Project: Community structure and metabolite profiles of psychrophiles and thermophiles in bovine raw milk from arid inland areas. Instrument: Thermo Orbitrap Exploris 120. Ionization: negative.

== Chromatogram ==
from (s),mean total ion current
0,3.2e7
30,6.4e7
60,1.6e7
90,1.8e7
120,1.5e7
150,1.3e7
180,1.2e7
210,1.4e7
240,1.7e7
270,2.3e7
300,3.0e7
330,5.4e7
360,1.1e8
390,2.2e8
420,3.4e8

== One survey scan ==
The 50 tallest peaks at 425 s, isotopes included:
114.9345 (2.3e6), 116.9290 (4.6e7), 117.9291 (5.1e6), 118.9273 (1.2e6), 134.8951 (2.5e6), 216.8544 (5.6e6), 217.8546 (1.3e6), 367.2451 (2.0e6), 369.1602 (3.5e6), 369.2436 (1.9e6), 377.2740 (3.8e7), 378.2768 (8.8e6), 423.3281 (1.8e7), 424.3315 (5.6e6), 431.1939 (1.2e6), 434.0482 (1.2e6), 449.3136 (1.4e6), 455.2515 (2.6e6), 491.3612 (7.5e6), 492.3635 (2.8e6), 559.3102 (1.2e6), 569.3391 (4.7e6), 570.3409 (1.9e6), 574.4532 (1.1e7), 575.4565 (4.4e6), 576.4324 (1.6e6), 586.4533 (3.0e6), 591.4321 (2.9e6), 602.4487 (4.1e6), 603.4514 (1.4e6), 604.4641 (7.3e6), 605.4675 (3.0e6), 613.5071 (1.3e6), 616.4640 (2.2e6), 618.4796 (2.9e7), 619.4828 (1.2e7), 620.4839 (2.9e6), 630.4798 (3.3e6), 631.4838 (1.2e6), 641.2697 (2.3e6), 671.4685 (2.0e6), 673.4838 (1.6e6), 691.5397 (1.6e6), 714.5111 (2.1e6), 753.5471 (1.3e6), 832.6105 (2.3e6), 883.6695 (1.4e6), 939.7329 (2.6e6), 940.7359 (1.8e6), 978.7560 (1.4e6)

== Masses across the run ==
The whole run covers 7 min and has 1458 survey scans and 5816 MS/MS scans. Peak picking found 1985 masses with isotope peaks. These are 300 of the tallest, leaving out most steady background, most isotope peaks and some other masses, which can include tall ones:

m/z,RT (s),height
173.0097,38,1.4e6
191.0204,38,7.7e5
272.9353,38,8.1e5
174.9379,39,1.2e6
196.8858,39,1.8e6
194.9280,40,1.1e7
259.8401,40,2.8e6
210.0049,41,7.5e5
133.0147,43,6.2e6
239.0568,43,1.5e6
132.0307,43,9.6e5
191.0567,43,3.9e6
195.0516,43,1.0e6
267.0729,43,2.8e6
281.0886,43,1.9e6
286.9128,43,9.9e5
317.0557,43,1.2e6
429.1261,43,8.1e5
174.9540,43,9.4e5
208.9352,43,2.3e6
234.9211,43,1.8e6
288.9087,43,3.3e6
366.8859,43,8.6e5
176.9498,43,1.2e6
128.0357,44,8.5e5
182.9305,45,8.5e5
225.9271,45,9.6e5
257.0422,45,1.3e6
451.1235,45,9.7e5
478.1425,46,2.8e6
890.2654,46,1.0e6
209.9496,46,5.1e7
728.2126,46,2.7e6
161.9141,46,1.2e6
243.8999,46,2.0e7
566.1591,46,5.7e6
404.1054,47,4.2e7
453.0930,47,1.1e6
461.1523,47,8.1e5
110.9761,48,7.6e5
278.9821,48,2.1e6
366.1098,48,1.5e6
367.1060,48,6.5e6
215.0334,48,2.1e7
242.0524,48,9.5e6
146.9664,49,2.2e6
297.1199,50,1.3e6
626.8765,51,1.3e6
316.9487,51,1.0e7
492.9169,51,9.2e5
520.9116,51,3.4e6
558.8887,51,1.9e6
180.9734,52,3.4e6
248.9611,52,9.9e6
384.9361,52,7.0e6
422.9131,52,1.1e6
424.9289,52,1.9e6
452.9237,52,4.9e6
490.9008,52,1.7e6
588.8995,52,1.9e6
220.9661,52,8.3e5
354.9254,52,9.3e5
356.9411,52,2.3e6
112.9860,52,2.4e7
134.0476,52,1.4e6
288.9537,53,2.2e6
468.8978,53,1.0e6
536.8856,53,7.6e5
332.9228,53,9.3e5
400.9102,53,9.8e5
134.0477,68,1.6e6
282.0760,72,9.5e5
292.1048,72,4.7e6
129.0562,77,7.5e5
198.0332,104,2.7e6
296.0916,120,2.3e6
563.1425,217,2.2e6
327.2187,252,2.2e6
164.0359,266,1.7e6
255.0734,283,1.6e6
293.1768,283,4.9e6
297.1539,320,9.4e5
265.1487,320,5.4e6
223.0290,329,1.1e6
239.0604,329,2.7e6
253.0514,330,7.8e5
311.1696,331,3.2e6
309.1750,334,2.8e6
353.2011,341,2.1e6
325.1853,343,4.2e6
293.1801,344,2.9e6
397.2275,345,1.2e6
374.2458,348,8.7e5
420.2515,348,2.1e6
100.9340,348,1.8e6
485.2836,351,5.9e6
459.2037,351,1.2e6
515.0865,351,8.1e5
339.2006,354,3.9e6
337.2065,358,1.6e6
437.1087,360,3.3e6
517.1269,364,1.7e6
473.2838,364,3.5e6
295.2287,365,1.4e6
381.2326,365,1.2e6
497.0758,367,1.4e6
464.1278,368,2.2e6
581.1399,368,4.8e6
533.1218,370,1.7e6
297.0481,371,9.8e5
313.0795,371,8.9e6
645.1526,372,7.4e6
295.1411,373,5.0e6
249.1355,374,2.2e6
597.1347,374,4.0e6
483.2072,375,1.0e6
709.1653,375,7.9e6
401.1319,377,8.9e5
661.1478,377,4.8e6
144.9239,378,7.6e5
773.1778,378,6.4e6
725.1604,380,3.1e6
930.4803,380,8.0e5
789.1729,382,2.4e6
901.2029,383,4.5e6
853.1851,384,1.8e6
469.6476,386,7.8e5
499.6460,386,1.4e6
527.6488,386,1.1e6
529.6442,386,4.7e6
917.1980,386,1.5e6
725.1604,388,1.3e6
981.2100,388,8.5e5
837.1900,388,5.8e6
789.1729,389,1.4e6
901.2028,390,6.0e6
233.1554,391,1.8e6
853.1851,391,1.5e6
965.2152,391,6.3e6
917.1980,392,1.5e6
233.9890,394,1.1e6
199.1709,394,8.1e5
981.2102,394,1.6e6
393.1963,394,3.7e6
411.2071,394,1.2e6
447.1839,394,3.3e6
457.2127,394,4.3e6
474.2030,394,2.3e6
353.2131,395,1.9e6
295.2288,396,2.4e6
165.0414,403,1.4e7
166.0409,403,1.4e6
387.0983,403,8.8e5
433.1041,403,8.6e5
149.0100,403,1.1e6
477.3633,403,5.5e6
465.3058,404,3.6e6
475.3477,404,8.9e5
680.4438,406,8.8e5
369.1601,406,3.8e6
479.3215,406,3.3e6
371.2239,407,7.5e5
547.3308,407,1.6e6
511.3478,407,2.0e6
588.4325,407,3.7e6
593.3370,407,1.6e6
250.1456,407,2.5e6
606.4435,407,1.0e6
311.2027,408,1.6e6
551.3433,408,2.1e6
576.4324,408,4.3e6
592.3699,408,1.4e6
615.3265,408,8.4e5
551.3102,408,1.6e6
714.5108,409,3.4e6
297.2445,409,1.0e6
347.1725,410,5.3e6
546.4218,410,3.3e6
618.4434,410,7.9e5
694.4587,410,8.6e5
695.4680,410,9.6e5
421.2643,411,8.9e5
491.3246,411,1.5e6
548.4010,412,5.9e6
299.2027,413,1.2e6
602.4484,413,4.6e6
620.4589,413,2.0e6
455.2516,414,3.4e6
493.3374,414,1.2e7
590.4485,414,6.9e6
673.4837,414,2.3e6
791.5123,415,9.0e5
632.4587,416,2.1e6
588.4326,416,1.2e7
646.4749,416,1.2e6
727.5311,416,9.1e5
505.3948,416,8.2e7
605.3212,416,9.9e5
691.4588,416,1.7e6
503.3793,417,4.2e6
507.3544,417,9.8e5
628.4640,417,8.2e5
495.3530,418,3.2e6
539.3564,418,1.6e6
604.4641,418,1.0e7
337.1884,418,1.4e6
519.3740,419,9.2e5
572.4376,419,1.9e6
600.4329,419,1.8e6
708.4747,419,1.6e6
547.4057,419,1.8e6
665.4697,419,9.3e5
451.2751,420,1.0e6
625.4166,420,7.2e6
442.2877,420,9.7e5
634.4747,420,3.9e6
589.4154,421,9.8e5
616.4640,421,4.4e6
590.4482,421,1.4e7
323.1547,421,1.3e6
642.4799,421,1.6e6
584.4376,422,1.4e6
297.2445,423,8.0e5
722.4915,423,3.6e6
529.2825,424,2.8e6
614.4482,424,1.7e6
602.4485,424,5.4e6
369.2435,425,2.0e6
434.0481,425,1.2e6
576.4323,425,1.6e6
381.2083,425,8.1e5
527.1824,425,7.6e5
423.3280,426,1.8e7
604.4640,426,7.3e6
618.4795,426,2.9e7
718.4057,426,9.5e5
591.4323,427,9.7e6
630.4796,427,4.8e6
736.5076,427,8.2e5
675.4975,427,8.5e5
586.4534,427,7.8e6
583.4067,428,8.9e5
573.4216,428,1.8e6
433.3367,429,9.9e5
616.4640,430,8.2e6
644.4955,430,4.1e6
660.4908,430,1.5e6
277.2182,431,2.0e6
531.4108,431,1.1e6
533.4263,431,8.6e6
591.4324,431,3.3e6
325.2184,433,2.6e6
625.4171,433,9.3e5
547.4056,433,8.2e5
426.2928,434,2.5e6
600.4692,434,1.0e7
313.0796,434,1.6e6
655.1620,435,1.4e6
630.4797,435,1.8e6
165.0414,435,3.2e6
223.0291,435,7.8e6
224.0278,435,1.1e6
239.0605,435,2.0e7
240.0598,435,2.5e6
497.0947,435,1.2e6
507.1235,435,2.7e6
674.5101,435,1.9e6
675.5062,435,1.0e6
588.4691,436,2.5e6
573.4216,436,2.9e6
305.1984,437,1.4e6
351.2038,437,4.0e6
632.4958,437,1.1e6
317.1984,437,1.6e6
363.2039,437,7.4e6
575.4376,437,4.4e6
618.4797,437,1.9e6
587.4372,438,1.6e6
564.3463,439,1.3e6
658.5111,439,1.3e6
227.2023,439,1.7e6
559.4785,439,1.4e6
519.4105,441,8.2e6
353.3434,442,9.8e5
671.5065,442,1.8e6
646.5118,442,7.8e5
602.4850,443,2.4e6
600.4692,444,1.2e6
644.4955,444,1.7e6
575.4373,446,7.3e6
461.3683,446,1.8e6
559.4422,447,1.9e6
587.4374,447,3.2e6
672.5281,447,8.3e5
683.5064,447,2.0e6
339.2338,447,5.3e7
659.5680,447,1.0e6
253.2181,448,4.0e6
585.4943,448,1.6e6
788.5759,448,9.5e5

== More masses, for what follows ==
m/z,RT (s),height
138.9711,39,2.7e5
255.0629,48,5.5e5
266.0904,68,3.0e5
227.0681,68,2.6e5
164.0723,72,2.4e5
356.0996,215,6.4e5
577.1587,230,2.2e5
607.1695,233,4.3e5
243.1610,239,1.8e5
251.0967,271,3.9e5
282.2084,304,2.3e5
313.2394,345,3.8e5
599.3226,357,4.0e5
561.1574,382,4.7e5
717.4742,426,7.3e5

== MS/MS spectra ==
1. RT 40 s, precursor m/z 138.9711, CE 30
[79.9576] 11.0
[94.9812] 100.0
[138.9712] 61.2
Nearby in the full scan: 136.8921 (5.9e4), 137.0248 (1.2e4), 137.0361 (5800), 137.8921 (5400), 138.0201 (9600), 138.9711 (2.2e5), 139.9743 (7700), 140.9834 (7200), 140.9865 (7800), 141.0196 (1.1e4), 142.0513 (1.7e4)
[M-H]- of C2H4O5S, probably Sulfoacetic acid, O=C(O)CS(=O)(=O)O. Class: Organic sulfonic acids and derivatives.
Possible structures for C2H4O5S [M-H]- (probability): Sulfoacetic acid, O=C(O)CS(=O)(=O)O, p=0.79; none of these, p=0.21
Peak assignments: 138.9712: C2H3O5S- precursor; 94.9812: CH3O3S- loss of CO2

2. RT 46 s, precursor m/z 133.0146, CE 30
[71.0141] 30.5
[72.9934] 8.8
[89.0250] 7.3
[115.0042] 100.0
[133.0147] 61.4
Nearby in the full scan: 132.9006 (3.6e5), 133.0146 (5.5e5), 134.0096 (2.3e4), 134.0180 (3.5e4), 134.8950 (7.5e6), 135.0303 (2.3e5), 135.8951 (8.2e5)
Level 2: Malic acid | C4H6O5 | [M-H]- | O=C(O)CC(O)C(=O)O. Belongs to Organic acids and derivatives > Hydroxy acids and derivatives.
Peak assignments: 133.0147: C4H5O5- precursor; 115.0042: C4H3O4- loss of H2O; 89.0250: C3H5O3- loss of CO2; 72.9934: C2HO3- loss of C2H4O2; 71.0141: C3H3O2- loss of CH2O3

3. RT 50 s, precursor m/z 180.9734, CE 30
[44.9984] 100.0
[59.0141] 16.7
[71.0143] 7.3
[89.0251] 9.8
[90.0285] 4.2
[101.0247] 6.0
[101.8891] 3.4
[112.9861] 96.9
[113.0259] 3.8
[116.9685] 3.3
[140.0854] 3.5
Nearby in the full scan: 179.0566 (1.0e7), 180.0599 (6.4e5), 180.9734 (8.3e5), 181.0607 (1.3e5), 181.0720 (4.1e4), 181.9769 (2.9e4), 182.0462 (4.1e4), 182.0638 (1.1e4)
[M-H+HCOONa]- of C2HF3O2, probably Trifluoroacetic acid, O=C(O)C(F)(F)F. Class: Carboxylic acids and derivatives. Another ion of the same compound would help confirm this.
Peak assignments: 112.9861: C2F3O2- loss of CHNaO2; 44.9984: CHO2-

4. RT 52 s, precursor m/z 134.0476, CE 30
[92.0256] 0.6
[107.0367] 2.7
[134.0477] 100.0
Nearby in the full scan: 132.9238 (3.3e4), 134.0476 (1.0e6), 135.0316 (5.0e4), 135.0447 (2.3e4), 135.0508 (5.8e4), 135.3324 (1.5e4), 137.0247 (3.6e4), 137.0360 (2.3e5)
Best structure, with high confidence: Adenine, Nc1nc[nH]c2ncnc1-2 (C5H5N5, [M-H]-).
Possible structures for C5H5N5 [M-H]- (probability): Adenine, Nc1nc[nH]c2ncnc1-2, p=0.95; none of these, p=0.05
Peak assignments: 134.0477: C5H4N5- precursor; 107.0367: C4H3N4- loss of HCN; 92.0256: C4H2N3- loss of CH2N2

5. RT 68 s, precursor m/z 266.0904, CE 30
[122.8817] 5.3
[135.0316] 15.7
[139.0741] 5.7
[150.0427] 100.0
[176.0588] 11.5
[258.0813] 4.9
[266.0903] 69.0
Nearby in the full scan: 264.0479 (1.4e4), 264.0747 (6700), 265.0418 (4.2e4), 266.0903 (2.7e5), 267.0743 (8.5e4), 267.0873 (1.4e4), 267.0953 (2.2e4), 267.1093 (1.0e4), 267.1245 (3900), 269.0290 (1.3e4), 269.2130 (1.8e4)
[M-H]- of C10H13N5O4; a weak lead is 2'-Deoxyguanosine, N=c1nc(O)c2ncn(C3CC(O)C(CO)O3)c2[nH]1 or something close to it.
Possible structures for C10H13N5O4 [M-H]- (probability): 2'-Deoxyguanosine, N=c1nc(O)c2ncn(C3CC(O)C(CO)O3)c2[nH]1, p=0.38; Nc1nc2nn(C3CC(O)C(CO)O3)cc2c(=O)[nH]1, p=0.04; Nn1cnc2c(ncn2C2CC(O)C(CO)O2)c1=O, p=0.03; none of these, p=0.55
Peak assignments: 266.0903: C10H12N5O4- precursor; 176.0588: C7H6N5O- loss of C3H6O3; 150.0427: C5H4N5O-; 135.0316: C5H3N4O-

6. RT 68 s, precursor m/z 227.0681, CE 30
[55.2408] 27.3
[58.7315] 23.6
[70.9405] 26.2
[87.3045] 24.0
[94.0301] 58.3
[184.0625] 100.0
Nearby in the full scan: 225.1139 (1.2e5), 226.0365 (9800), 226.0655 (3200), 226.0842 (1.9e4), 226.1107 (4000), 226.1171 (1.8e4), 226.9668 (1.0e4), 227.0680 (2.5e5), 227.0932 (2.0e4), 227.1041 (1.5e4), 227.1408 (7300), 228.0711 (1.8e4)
[M-H]- of C9H12N2O5; a weak lead is deoxyuridine, O=c1ccn(C2CC(O)C(CO)O2)c(=O)[nH]1 or something close to it.
Possible structures for C9H12N2O5 [M-H]- (probability): deoxyuridine, O=c1ccn(C2CC(O)C(CO)O2)c(=O)[nH]1, p=0.48; O=c1ccn(C2COC(CO)C2O)c(=O)[nH]1, p=0.07; none of these, p=0.45
Peak assignments: 184.0625: C8H10NO4- loss of HNCO; 94.0301: C5H4NO-

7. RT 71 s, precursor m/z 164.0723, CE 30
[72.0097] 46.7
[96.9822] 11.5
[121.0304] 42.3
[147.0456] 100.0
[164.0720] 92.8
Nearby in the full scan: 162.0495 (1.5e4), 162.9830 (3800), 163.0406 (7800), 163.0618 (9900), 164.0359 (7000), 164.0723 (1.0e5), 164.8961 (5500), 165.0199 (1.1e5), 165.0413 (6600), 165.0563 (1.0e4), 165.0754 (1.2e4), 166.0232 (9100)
Best structure, with high confidence: Phenylalanine, NC(Cc1ccccc1)C(=O)O (C9H11NO2, [M-H]-).
Possible structures for C9H11NO2 [M-H]- (probability): Phenylalanine, NC(Cc1ccccc1)C(=O)O, p=0.94; none of these, p=0.06
Peak assignments: 164.0720: C9H10NO2- precursor; 147.0456: C9H7O2- loss of NH3; 121.0304: C7H5O2- loss of C2H5N; 72.0097: C2H2NO2- loss of C7H8

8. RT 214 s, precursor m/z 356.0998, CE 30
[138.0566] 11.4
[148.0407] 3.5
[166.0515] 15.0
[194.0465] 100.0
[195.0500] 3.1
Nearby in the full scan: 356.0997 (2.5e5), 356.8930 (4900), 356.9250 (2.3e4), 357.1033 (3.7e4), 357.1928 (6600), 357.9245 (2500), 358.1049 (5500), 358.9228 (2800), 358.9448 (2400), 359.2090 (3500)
Putatively HMBOA + O-Hex (C15H19NO9, [M-H]-): COc1ccc2c(c1)OC(OC1OC(CO)C(O)C(O)C1O)C(=O)N2 Isomers are not excluded. Compound class: Organic oxygen compounds / Organooxygen compounds.
Peak assignments: 194.0465: C9H8NO4-; 166.0515: C8H8NO3-; 148.0407: C8H6NO2-; 138.0566: C7H8NO2-

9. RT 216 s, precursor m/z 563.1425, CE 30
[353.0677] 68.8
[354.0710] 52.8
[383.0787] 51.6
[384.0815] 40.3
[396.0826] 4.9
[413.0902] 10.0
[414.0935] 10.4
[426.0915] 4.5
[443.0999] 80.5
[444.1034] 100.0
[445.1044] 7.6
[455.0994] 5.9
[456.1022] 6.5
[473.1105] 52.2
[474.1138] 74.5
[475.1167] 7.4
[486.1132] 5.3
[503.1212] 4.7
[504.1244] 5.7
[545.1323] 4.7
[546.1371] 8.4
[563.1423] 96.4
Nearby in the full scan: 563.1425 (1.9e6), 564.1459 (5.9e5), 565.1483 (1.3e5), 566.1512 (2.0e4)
Level 2: Isoschaftoside | C26H28O14 | [M-H]- | O=c1cc(-c2ccc(O)cc2)oc2c(C3OC(CO)C(O)C(O)C3O)c(O)c(C3OCC(O)C(O)C3O)c(O)c12. Class: Phenylpropanoids and polyketides / Flavonoids.
Peak assignments: 563.1423: C26H27O14- precursor; 545.1323: C26H25O13- loss of H2O; 503.1212: C24H23O12- loss of C2H4O2; 473.1105: C23H21O11- loss of C3H6O3; 455.0994: C23H19O10-; 443.0999: C22H19O10-; 413.0902: C21H17O9-; 383.0787: C20H15O8-; 353.0677: C19H13O7-

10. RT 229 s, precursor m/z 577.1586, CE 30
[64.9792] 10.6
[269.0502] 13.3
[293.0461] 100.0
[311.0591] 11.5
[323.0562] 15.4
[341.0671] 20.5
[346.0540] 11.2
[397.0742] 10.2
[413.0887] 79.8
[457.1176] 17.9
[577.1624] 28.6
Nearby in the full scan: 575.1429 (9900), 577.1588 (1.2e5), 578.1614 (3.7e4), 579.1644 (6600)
[M-H]- of Vitexin-2''-O-rhamnoside (C27H30O14); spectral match. C1(c2c(O)cc(O)c3c(=O)cc(-c4ccc(O)cc4)oc23)OC(CO)C(O)C(O)C1OC1OC(C)C(O)C(O)C1O Alternative with the same formula: CC1OC(Oc2ccccc2-c2cc(=O)c3c(O)cc(O)c(C4OC(CO)C(O)C(O)C4O)c3o2)C(O)C(O)C1O. Belongs to Flavonoids.
Peak assignments: 577.1624: C27H29O14- precursor; 457.1176: C23H21O10-; 413.0887: C21H17O9-; 341.0671: C18H13O7-; 323.0562: C18H11O6-; 293.0461: C17H9O5-

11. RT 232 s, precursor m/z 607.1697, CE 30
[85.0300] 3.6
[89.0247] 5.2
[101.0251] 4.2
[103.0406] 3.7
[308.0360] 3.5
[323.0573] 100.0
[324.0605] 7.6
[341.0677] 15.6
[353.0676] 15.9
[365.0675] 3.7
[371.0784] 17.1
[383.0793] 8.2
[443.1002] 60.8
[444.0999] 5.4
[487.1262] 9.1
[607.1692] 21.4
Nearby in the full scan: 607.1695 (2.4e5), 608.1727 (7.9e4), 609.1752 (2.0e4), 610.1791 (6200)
[M-H]- of C28H32O15; a weak lead is 2''-O-rhamnosylscoparin, COc1cc(-c2cc(=O)c3c(O)cc(O)c(C4OC(CO)C(O)C(O)C4OC4OC(C)C(O)C(O)C4O)c3o2)ccc1O or something close to it.
Peak assignments: 607.1692: C28H31O15- precursor; 487.1262: C24H23O11-; 443.1002: C22H19O10-; 383.0793: C20H15O8-; 371.0784: C19H15O8-; 353.0676: C19H13O7-; 341.0677: C18H13O7-; 323.0573: C18H11O6-; 101.0251: C4H5O3-; 89.0247: C3H5O3-

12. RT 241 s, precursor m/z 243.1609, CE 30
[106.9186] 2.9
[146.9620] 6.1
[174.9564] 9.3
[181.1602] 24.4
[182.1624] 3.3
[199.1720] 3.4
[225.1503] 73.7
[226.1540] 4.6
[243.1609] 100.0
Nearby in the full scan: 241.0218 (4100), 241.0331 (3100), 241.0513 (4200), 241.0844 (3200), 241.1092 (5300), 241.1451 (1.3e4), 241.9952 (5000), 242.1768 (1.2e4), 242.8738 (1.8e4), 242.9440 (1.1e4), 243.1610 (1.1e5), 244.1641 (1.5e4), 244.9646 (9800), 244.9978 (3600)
[M-H]- of C13H24O4; probably Brassylic acid, O=C(O)CCCCCCCCCCCC(=O)O or a near isomer. Class: Fatty Acyls.
Peak assignments: 243.1609: C13H23O4- precursor; 225.1503: C13H21O3- loss of H2O; 181.1602: C12H21O- loss of CH2O3

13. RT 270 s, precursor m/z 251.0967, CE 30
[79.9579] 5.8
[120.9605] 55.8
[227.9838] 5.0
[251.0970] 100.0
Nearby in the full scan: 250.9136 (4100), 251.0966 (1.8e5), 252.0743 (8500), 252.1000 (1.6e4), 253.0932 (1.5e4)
Tentatively 2-octoxy-2-oxoethanesulfonic acid, CCCCCCCCOC(=O)CS(=O)(=O)O (C10H20O5S, [M-H]-). Class: Organic sulfonic acids and derivatives.
Possible structures for C10H20O5S [M-H]- (probability): 2-octoxy-2-oxoethanesulfonic acid, CCCCCCCCOC(=O)CS(=O)(=O)O, p=0.50; 2-(6-methylheptoxy)-2-oxoethanesulfonic acid, CC(C)CCCCCOC(=O)CS(=O)(=O)O, p=0.15; 2-(3-ethyl-4-methylpentoxy)-2-oxoethanesulfonic acid, CCC(CCOC(=O)CS(=O)(=O)O)C(C)C, p=0.05; none of these, p=0.30
Peak assignments: 251.0970: C10H19O5S- precursor; 120.9605: C2HO4S-

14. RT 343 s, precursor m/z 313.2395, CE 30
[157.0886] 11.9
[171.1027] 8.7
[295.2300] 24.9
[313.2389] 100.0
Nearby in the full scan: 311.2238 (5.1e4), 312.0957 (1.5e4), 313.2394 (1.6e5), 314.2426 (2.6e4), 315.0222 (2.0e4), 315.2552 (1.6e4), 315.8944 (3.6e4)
Tentatively the lipid FA 18:1;O2 (C18H34O4, [M-H]-).
Peak assignments: 313.2389: C18H33O4- precursor; 295.2300: C18H31O3- loss of H2O; 171.1027: C9H15O3-

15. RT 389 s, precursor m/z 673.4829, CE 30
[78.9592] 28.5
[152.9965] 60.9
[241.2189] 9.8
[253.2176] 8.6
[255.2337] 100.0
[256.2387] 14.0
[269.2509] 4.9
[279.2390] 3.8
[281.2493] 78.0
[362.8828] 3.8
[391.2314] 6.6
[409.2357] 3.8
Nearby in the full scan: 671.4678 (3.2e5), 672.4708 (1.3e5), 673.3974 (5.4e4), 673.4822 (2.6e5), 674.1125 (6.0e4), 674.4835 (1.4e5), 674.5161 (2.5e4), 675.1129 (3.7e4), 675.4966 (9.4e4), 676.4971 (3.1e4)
Level 3: PA 16:0_18:1 | C37H71O8P | [M-H]-. Chain lengths come from the fragments; sn-positions and double-bond positions are open.
Peak assignments: 281.2493: C18H33O2-; 255.2337: C16H31O2-; 253.2176: C16H29O2-; 241.2189: C15H29O2-; 152.9965: C3H6O5P-; 78.9592: O3P-

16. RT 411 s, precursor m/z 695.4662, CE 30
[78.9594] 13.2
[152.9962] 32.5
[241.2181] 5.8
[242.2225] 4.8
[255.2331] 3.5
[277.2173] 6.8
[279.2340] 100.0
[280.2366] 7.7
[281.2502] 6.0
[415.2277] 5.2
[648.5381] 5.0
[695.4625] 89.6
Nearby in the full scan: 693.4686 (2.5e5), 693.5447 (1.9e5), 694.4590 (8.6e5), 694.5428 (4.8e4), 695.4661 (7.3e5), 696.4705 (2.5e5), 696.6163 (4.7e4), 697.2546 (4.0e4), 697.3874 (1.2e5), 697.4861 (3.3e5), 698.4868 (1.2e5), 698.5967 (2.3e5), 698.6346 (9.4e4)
This mass peaks at the same time as that of scan 15, and together they fit one molecule, C37H71O8P, as [M-H]- there and [M+Na-2H]- here. Lipid PA 34:1 (C37H71O8P, [M+Na-2H]-); chains and positions are not fixed. Another ion of the same compound would help confirm this.
Peak assignments: 695.4625: C37H69NaO8P- precursor; 415.2277: C21H36O6P-; 281.2502: C18H33O2-; 279.2340: C18H31O2-; 277.2173: C18H29O2-; 241.2181: C15H29O2-; 78.9594: O3P-

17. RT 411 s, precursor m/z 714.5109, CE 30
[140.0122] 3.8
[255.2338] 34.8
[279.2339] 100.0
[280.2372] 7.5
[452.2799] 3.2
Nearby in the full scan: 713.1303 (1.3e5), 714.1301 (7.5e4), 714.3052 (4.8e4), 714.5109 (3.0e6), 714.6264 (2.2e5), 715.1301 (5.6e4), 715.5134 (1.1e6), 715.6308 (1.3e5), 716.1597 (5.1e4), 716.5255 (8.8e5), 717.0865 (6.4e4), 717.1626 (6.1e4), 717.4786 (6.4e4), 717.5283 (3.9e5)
phosphatidylethanolamine; PE 16:0_18:2; C39H74NO8P; [M-H]-. Chain lengths come from the fragments; sn-positions and double-bond positions are open.
Peak assignments: 279.2339: C18H31O2-; 255.2338: C16H31O2-

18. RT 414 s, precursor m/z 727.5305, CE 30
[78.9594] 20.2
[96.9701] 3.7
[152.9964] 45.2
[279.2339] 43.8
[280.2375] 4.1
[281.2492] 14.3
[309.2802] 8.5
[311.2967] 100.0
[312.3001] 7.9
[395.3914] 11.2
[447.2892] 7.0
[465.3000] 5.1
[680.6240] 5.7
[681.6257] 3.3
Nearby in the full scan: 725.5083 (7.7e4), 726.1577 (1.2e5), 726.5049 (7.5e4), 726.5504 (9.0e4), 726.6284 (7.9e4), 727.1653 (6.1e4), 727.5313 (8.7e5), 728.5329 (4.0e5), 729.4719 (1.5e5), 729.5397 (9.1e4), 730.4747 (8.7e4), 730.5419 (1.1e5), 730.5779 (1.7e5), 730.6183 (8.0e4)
[M-H]- of PA 18:2_20:0, C41H77O8P (rule-based lipid annotation). Chain lengths come from the fragments; sn-positions and double-bond positions are open.
Peak assignments: 465.3000: C23H46O7P-; 447.2892: C23H44O6P-; 395.3914: C26H51O2-; 311.2967: C20H39O2-; 309.2802: C20H37O2-; 281.2492: C18H33O2-; 279.2339: C18H31O2-; 152.9964: C3H6O5P-; 78.9594: O3P-

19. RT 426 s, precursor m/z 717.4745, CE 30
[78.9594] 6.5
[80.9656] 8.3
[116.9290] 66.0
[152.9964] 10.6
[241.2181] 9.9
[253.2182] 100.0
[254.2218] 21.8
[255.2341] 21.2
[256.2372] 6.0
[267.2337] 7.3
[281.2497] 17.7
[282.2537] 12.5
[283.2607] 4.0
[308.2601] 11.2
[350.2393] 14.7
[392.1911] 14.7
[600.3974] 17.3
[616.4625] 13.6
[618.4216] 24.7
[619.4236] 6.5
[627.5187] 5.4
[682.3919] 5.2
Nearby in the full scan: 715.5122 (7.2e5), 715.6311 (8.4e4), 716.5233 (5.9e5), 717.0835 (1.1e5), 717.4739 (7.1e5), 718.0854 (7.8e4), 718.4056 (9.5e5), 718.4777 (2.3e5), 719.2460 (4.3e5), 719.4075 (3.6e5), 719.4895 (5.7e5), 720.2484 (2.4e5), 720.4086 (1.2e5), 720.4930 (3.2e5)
Level 3: PG 16:1_16:1 | C38H71O10P | [M-H]-. Chain lengths come from the fragments; sn-positions and double-bond positions are open.
Peak assignments: 600.3974: C36H57O5P-•; 281.2497: C18H33O2-; 267.2337: C17H31O2-; 255.2341: C16H31O2-; 253.2182: C16H29O2-; 241.2181: C15H29O2-; 152.9964: C3H6O5P-; 78.9594: O3P-

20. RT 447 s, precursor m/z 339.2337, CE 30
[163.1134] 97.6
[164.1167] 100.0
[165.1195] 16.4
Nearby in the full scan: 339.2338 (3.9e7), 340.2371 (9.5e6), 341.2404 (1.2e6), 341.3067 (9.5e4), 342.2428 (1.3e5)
[M-H]- of C23H32O2, probably 2,2`-Methylenebis(6-tert-butyl-p-cresol), Cc1cc(Cc2cc(C)cc(C(C)(C)C)c2O)c(O)c(C(C)(C)C)c1. Some main peaks are unassigned, so the spectrum may be mixed.

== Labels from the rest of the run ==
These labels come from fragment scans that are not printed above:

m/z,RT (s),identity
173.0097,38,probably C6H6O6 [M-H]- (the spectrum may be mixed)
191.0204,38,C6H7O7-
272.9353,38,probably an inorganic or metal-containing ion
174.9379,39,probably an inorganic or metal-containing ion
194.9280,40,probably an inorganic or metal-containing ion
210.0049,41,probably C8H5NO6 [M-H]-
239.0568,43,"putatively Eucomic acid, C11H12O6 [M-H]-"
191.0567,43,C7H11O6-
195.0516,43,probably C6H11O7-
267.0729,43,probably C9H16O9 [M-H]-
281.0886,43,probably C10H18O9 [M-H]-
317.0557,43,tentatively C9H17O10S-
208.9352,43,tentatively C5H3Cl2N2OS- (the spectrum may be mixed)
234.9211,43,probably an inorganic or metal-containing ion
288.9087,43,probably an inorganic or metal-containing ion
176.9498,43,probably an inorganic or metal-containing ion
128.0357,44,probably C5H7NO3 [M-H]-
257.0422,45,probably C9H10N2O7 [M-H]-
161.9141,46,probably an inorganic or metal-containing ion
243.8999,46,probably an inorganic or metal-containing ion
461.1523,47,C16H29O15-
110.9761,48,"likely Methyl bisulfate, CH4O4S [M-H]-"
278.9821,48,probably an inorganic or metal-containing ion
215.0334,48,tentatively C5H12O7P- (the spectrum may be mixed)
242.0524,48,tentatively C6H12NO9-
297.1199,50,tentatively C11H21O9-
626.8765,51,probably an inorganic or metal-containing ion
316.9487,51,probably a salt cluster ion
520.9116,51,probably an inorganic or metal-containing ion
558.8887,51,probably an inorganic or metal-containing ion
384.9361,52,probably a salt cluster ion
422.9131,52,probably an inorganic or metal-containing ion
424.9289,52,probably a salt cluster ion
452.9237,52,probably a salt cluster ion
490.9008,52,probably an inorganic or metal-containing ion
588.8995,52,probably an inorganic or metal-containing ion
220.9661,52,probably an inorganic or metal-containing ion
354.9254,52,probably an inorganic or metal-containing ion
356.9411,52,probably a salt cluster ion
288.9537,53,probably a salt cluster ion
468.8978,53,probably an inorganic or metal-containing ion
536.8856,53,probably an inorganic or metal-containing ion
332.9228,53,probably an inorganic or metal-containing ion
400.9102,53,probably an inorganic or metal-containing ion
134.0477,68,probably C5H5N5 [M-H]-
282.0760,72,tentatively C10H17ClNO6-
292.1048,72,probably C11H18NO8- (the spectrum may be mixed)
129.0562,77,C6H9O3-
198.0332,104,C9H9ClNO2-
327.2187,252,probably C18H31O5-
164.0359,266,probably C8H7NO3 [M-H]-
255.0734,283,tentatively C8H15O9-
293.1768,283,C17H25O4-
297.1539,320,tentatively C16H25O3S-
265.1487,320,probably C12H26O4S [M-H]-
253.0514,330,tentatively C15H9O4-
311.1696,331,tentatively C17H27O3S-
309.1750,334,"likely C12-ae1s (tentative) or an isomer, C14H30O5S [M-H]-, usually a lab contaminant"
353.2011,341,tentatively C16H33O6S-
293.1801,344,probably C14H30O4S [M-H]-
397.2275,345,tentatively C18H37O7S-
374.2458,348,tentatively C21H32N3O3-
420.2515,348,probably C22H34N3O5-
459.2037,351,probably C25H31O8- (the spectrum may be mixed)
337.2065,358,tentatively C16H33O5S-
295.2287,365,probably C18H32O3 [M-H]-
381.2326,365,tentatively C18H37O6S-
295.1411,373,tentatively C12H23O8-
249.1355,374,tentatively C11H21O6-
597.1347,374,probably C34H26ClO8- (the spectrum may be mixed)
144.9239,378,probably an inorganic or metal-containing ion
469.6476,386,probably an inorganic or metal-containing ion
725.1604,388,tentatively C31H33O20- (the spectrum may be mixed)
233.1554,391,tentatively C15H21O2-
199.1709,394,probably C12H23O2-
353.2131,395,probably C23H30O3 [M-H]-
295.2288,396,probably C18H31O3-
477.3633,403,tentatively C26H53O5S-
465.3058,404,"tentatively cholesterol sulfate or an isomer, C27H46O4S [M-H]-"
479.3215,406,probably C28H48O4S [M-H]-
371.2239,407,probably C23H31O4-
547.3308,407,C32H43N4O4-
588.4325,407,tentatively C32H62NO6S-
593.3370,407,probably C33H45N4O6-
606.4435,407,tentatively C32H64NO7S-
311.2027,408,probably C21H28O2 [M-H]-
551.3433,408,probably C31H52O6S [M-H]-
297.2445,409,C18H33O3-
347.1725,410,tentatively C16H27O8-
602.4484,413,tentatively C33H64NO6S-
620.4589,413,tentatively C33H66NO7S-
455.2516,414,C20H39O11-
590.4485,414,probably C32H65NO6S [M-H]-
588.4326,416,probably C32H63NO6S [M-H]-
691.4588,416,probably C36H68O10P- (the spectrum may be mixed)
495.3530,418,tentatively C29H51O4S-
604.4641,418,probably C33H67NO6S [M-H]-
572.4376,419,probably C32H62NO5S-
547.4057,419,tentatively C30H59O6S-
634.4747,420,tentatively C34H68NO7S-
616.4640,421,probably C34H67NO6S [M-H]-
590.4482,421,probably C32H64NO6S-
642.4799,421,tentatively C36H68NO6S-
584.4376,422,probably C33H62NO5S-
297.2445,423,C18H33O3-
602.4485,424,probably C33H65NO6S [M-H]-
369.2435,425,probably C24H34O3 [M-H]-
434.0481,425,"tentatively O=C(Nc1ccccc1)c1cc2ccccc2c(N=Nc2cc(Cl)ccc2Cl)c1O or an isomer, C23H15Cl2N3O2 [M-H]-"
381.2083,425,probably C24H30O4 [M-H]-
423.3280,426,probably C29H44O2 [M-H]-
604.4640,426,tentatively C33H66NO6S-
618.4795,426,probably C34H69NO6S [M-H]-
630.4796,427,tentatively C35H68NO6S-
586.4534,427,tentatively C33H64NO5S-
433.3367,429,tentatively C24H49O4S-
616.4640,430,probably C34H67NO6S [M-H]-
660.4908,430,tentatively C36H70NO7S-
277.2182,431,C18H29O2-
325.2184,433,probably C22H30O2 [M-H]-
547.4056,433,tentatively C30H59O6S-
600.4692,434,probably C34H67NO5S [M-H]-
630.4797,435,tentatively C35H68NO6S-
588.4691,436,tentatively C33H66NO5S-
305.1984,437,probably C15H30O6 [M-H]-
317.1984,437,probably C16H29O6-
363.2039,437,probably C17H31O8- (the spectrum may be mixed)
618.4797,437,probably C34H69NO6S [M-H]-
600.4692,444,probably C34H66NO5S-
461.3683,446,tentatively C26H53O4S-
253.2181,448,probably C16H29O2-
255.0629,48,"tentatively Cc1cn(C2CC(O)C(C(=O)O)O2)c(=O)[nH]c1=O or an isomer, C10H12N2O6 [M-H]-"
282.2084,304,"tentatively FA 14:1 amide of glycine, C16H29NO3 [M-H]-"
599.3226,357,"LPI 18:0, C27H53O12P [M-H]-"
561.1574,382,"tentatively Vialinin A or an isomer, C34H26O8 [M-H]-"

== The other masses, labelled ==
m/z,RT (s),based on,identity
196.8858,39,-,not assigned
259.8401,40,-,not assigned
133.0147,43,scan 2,"putatively Malic acid, C4H6O5 [M-H]-"
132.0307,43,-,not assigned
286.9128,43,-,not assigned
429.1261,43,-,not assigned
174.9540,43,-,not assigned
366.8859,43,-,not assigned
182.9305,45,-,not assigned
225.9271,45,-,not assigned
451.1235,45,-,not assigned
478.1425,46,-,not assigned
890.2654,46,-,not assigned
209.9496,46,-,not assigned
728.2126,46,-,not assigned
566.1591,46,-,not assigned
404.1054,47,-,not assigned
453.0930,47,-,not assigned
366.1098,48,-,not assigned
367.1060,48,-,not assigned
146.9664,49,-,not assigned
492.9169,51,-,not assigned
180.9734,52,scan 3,"likely Trifluoroacetic acid, C2HF3O2 [M-H+HCOONa]-, usually a lab contaminant"
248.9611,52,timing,"probably [2M+Na-2H]- of the molecule that gives 180.9734 (likely Trifluoroacetic acid), usually a lab contaminant"
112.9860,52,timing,"probably [M-H]- of the molecule that gives 180.9734 (likely Trifluoroacetic acid), usually a lab contaminant"
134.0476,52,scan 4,"Adenine, C5H5N5 [M-H]-"
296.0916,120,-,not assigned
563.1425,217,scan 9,"putatively Isoschaftoside, C26H28O14 [M-H]-"
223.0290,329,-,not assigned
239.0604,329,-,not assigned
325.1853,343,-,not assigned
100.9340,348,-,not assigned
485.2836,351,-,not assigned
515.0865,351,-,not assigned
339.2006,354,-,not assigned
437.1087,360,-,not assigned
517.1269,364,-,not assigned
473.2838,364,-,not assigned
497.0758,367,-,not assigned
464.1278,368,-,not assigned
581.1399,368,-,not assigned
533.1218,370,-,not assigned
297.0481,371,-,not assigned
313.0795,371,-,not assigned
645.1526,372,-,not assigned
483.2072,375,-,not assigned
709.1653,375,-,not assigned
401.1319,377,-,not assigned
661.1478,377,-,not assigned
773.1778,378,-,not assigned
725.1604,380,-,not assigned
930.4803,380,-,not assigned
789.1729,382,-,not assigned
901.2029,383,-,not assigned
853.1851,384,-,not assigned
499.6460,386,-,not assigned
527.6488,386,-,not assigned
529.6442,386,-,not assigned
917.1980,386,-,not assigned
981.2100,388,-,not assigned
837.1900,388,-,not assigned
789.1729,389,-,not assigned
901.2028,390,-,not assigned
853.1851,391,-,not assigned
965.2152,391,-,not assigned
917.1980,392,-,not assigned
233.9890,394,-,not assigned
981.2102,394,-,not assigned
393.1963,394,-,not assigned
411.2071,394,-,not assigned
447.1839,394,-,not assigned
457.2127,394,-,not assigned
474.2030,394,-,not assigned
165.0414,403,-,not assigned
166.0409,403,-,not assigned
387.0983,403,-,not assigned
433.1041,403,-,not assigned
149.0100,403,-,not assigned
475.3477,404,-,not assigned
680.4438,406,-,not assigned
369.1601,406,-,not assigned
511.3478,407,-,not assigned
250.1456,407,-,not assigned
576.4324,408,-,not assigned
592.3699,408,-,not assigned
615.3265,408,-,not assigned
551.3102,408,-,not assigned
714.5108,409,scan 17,"PE 16:0_18:2, C39H74NO8P [M-H]-"
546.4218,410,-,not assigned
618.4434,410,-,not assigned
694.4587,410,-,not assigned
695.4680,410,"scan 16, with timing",probably [M+Na-2H]- of the molecule that gives 673.4837 (PA 16:0_18:1)
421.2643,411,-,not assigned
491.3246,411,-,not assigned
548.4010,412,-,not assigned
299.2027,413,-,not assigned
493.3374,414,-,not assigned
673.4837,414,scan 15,"PA 16:0_18:1, C37H71O8P [M-H]-"
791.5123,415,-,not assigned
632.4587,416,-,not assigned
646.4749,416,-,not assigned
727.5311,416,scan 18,"PA 18:2_20:0, C41H77O8P [M-H]-"
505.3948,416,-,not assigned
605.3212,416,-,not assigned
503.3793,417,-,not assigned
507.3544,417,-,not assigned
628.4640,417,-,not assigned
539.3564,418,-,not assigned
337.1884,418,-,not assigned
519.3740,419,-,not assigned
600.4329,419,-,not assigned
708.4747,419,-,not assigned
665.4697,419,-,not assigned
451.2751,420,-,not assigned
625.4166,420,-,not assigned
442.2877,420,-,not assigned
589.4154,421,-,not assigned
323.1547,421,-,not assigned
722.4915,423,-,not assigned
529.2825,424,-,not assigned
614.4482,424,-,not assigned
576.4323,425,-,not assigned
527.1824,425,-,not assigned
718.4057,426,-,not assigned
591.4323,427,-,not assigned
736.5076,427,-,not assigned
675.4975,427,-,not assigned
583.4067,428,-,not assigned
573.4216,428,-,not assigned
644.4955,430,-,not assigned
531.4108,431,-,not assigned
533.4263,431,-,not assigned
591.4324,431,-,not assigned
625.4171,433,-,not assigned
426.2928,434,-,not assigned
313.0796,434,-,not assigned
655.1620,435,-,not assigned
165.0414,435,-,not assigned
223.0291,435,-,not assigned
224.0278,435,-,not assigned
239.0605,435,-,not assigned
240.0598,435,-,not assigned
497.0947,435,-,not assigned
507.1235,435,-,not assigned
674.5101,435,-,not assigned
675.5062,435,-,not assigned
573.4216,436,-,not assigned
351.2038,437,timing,probably [M+HCOO]- of the molecule that gives 305.1984 (C15H30O6)
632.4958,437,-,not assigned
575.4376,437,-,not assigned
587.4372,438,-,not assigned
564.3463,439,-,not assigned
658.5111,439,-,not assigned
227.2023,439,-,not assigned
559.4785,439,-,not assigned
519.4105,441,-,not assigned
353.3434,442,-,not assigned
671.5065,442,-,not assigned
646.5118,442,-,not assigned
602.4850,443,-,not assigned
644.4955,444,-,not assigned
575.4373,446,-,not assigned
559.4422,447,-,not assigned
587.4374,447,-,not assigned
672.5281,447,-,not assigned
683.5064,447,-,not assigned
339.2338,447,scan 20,"likely 2,2`-Methylenebis(6-tert-butyl-p-cresol), C23H32O2 [M-H]- (the spectrum may be mixed), usually a lab contaminant"
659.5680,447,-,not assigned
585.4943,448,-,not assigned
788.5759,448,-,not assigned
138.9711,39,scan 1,"likely Sulfoacetic acid, C2H4O5S [M-H]-"
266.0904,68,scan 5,"tentatively 2'-Deoxyguanosine or an isomer, C10H13N5O4 [M-H]-"
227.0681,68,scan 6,"tentatively deoxyuridine or an isomer, C9H12N2O5 [M-H]-"
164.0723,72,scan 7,"Phenylalanine, C9H11NO2 [M-H]-"
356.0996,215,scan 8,"putatively HMBOA + O-Hex or an isomer, C15H19NO9 [M-H]-"
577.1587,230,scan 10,"putatively Vitexin-2''-O-rhamnoside or an isomer, C27H30O14 [M-H]-"
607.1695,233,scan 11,"tentatively 2''-O-rhamnosylscoparin or an isomer, C28H32O15 [M-H]-"
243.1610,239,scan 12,"likely Brassylic acid or an isomer, C13H24O4 [M-H]-, usually a lab contaminant"
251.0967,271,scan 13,"tentatively 2-octoxy-2-oxoethanesulfonic acid, C10H20O5S [M-H]-, usually a lab contaminant"
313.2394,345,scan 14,"tentatively FA 18:1;O2, C18H34O4 [M-H]-"
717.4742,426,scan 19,"PG 16:1_16:1 or its isomer BMP, C38H71O10P [M-H]-"

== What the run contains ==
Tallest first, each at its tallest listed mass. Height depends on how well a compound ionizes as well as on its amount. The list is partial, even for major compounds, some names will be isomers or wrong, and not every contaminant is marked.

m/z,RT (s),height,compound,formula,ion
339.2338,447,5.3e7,"likely 2,2`-Methylenebis(6-tert-butyl-p-cresol) (the spectrum may be mixed), usually a lab contaminant",C23H32O2,[M-H]-
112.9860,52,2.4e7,"likely Trifluoroacetic acid, usually a lab contaminant",C2HF3O2,probably [M-H]-
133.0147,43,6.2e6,putatively Malic acid,C4H6O5,[M-H]-
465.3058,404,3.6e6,tentatively cholesterol sulfate or an isomer,C27H46O4S,[M-H]-
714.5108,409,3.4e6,PE 16:0_18:2,C39H74NO8P,[M-H]-
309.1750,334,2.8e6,"likely C12-ae1s (tentative) or an isomer, usually a lab contaminant",C14H30O5S,[M-H]-
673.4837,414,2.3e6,PA 16:0_18:1,C37H71O8P,[M-H]-
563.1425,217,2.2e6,putatively Isoschaftoside,C26H28O14,[M-H]-
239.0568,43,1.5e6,putatively Eucomic acid,C11H12O6,[M-H]-
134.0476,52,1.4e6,Adenine,C5H5N5,[M-H]-
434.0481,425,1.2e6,tentatively O=C(Nc1ccccc1)c1cc2ccccc2c(N=Nc2cc(Cl)ccc2Cl)c1O or an isomer,C23H15Cl2N3O2,[M-H]-
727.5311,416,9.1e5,PA 18:2_20:0,C41H77O8P,[M-H]-
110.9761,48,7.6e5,likely Methyl bisulfate,CH4O4S,[M-H]-
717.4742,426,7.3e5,PG 16:1_16:1 or its isomer BMP,C38H71O10P,[M-H]-
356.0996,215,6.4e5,putatively HMBOA + O-Hex or an isomer,C15H19NO9,[M-H]-
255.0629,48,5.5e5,tentatively Cc1cn(C2CC(O)C(C(=O)O)O2)c(=O)[nH]c1=O or an isomer,C10H12N2O6,[M-H]-
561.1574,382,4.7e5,tentatively Vialinin A or an isomer,C34H26O8,[M-H]-
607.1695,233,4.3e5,tentatively 2''-O-rhamnosylscoparin or an isomer,C28H32O15,[M-H]-
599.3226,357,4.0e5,LPI 18:0,C27H53O12P,[M-H]-
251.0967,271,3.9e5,"tentatively 2-octoxy-2-oxoethanesulfonic acid, usually a lab contaminant",C10H20O5S,[M-H]-
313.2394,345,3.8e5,tentatively FA 18:1;O2,C18H34O4,[M-H]-
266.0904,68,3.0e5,tentatively 2'-Deoxyguanosine or an isomer,C10H13N5O4,[M-H]-
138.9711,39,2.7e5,likely Sulfoacetic acid,C2H4O5S,[M-H]-
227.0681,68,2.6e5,tentatively deoxyuridine or an isomer,C9H12N2O5,[M-H]-
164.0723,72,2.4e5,Phenylalanine,C9H11NO2,[M-H]-
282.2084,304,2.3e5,tentatively FA 14:1 amide of glycine,C16H29NO3,[M-H]-
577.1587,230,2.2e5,putatively Vitexin-2''-O-rhamnoside or an isomer,C27H30O14,[M-H]-
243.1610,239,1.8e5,"likely Brassylic acid or an isomer, usually a lab contaminant",C13H24O4,[M-H]-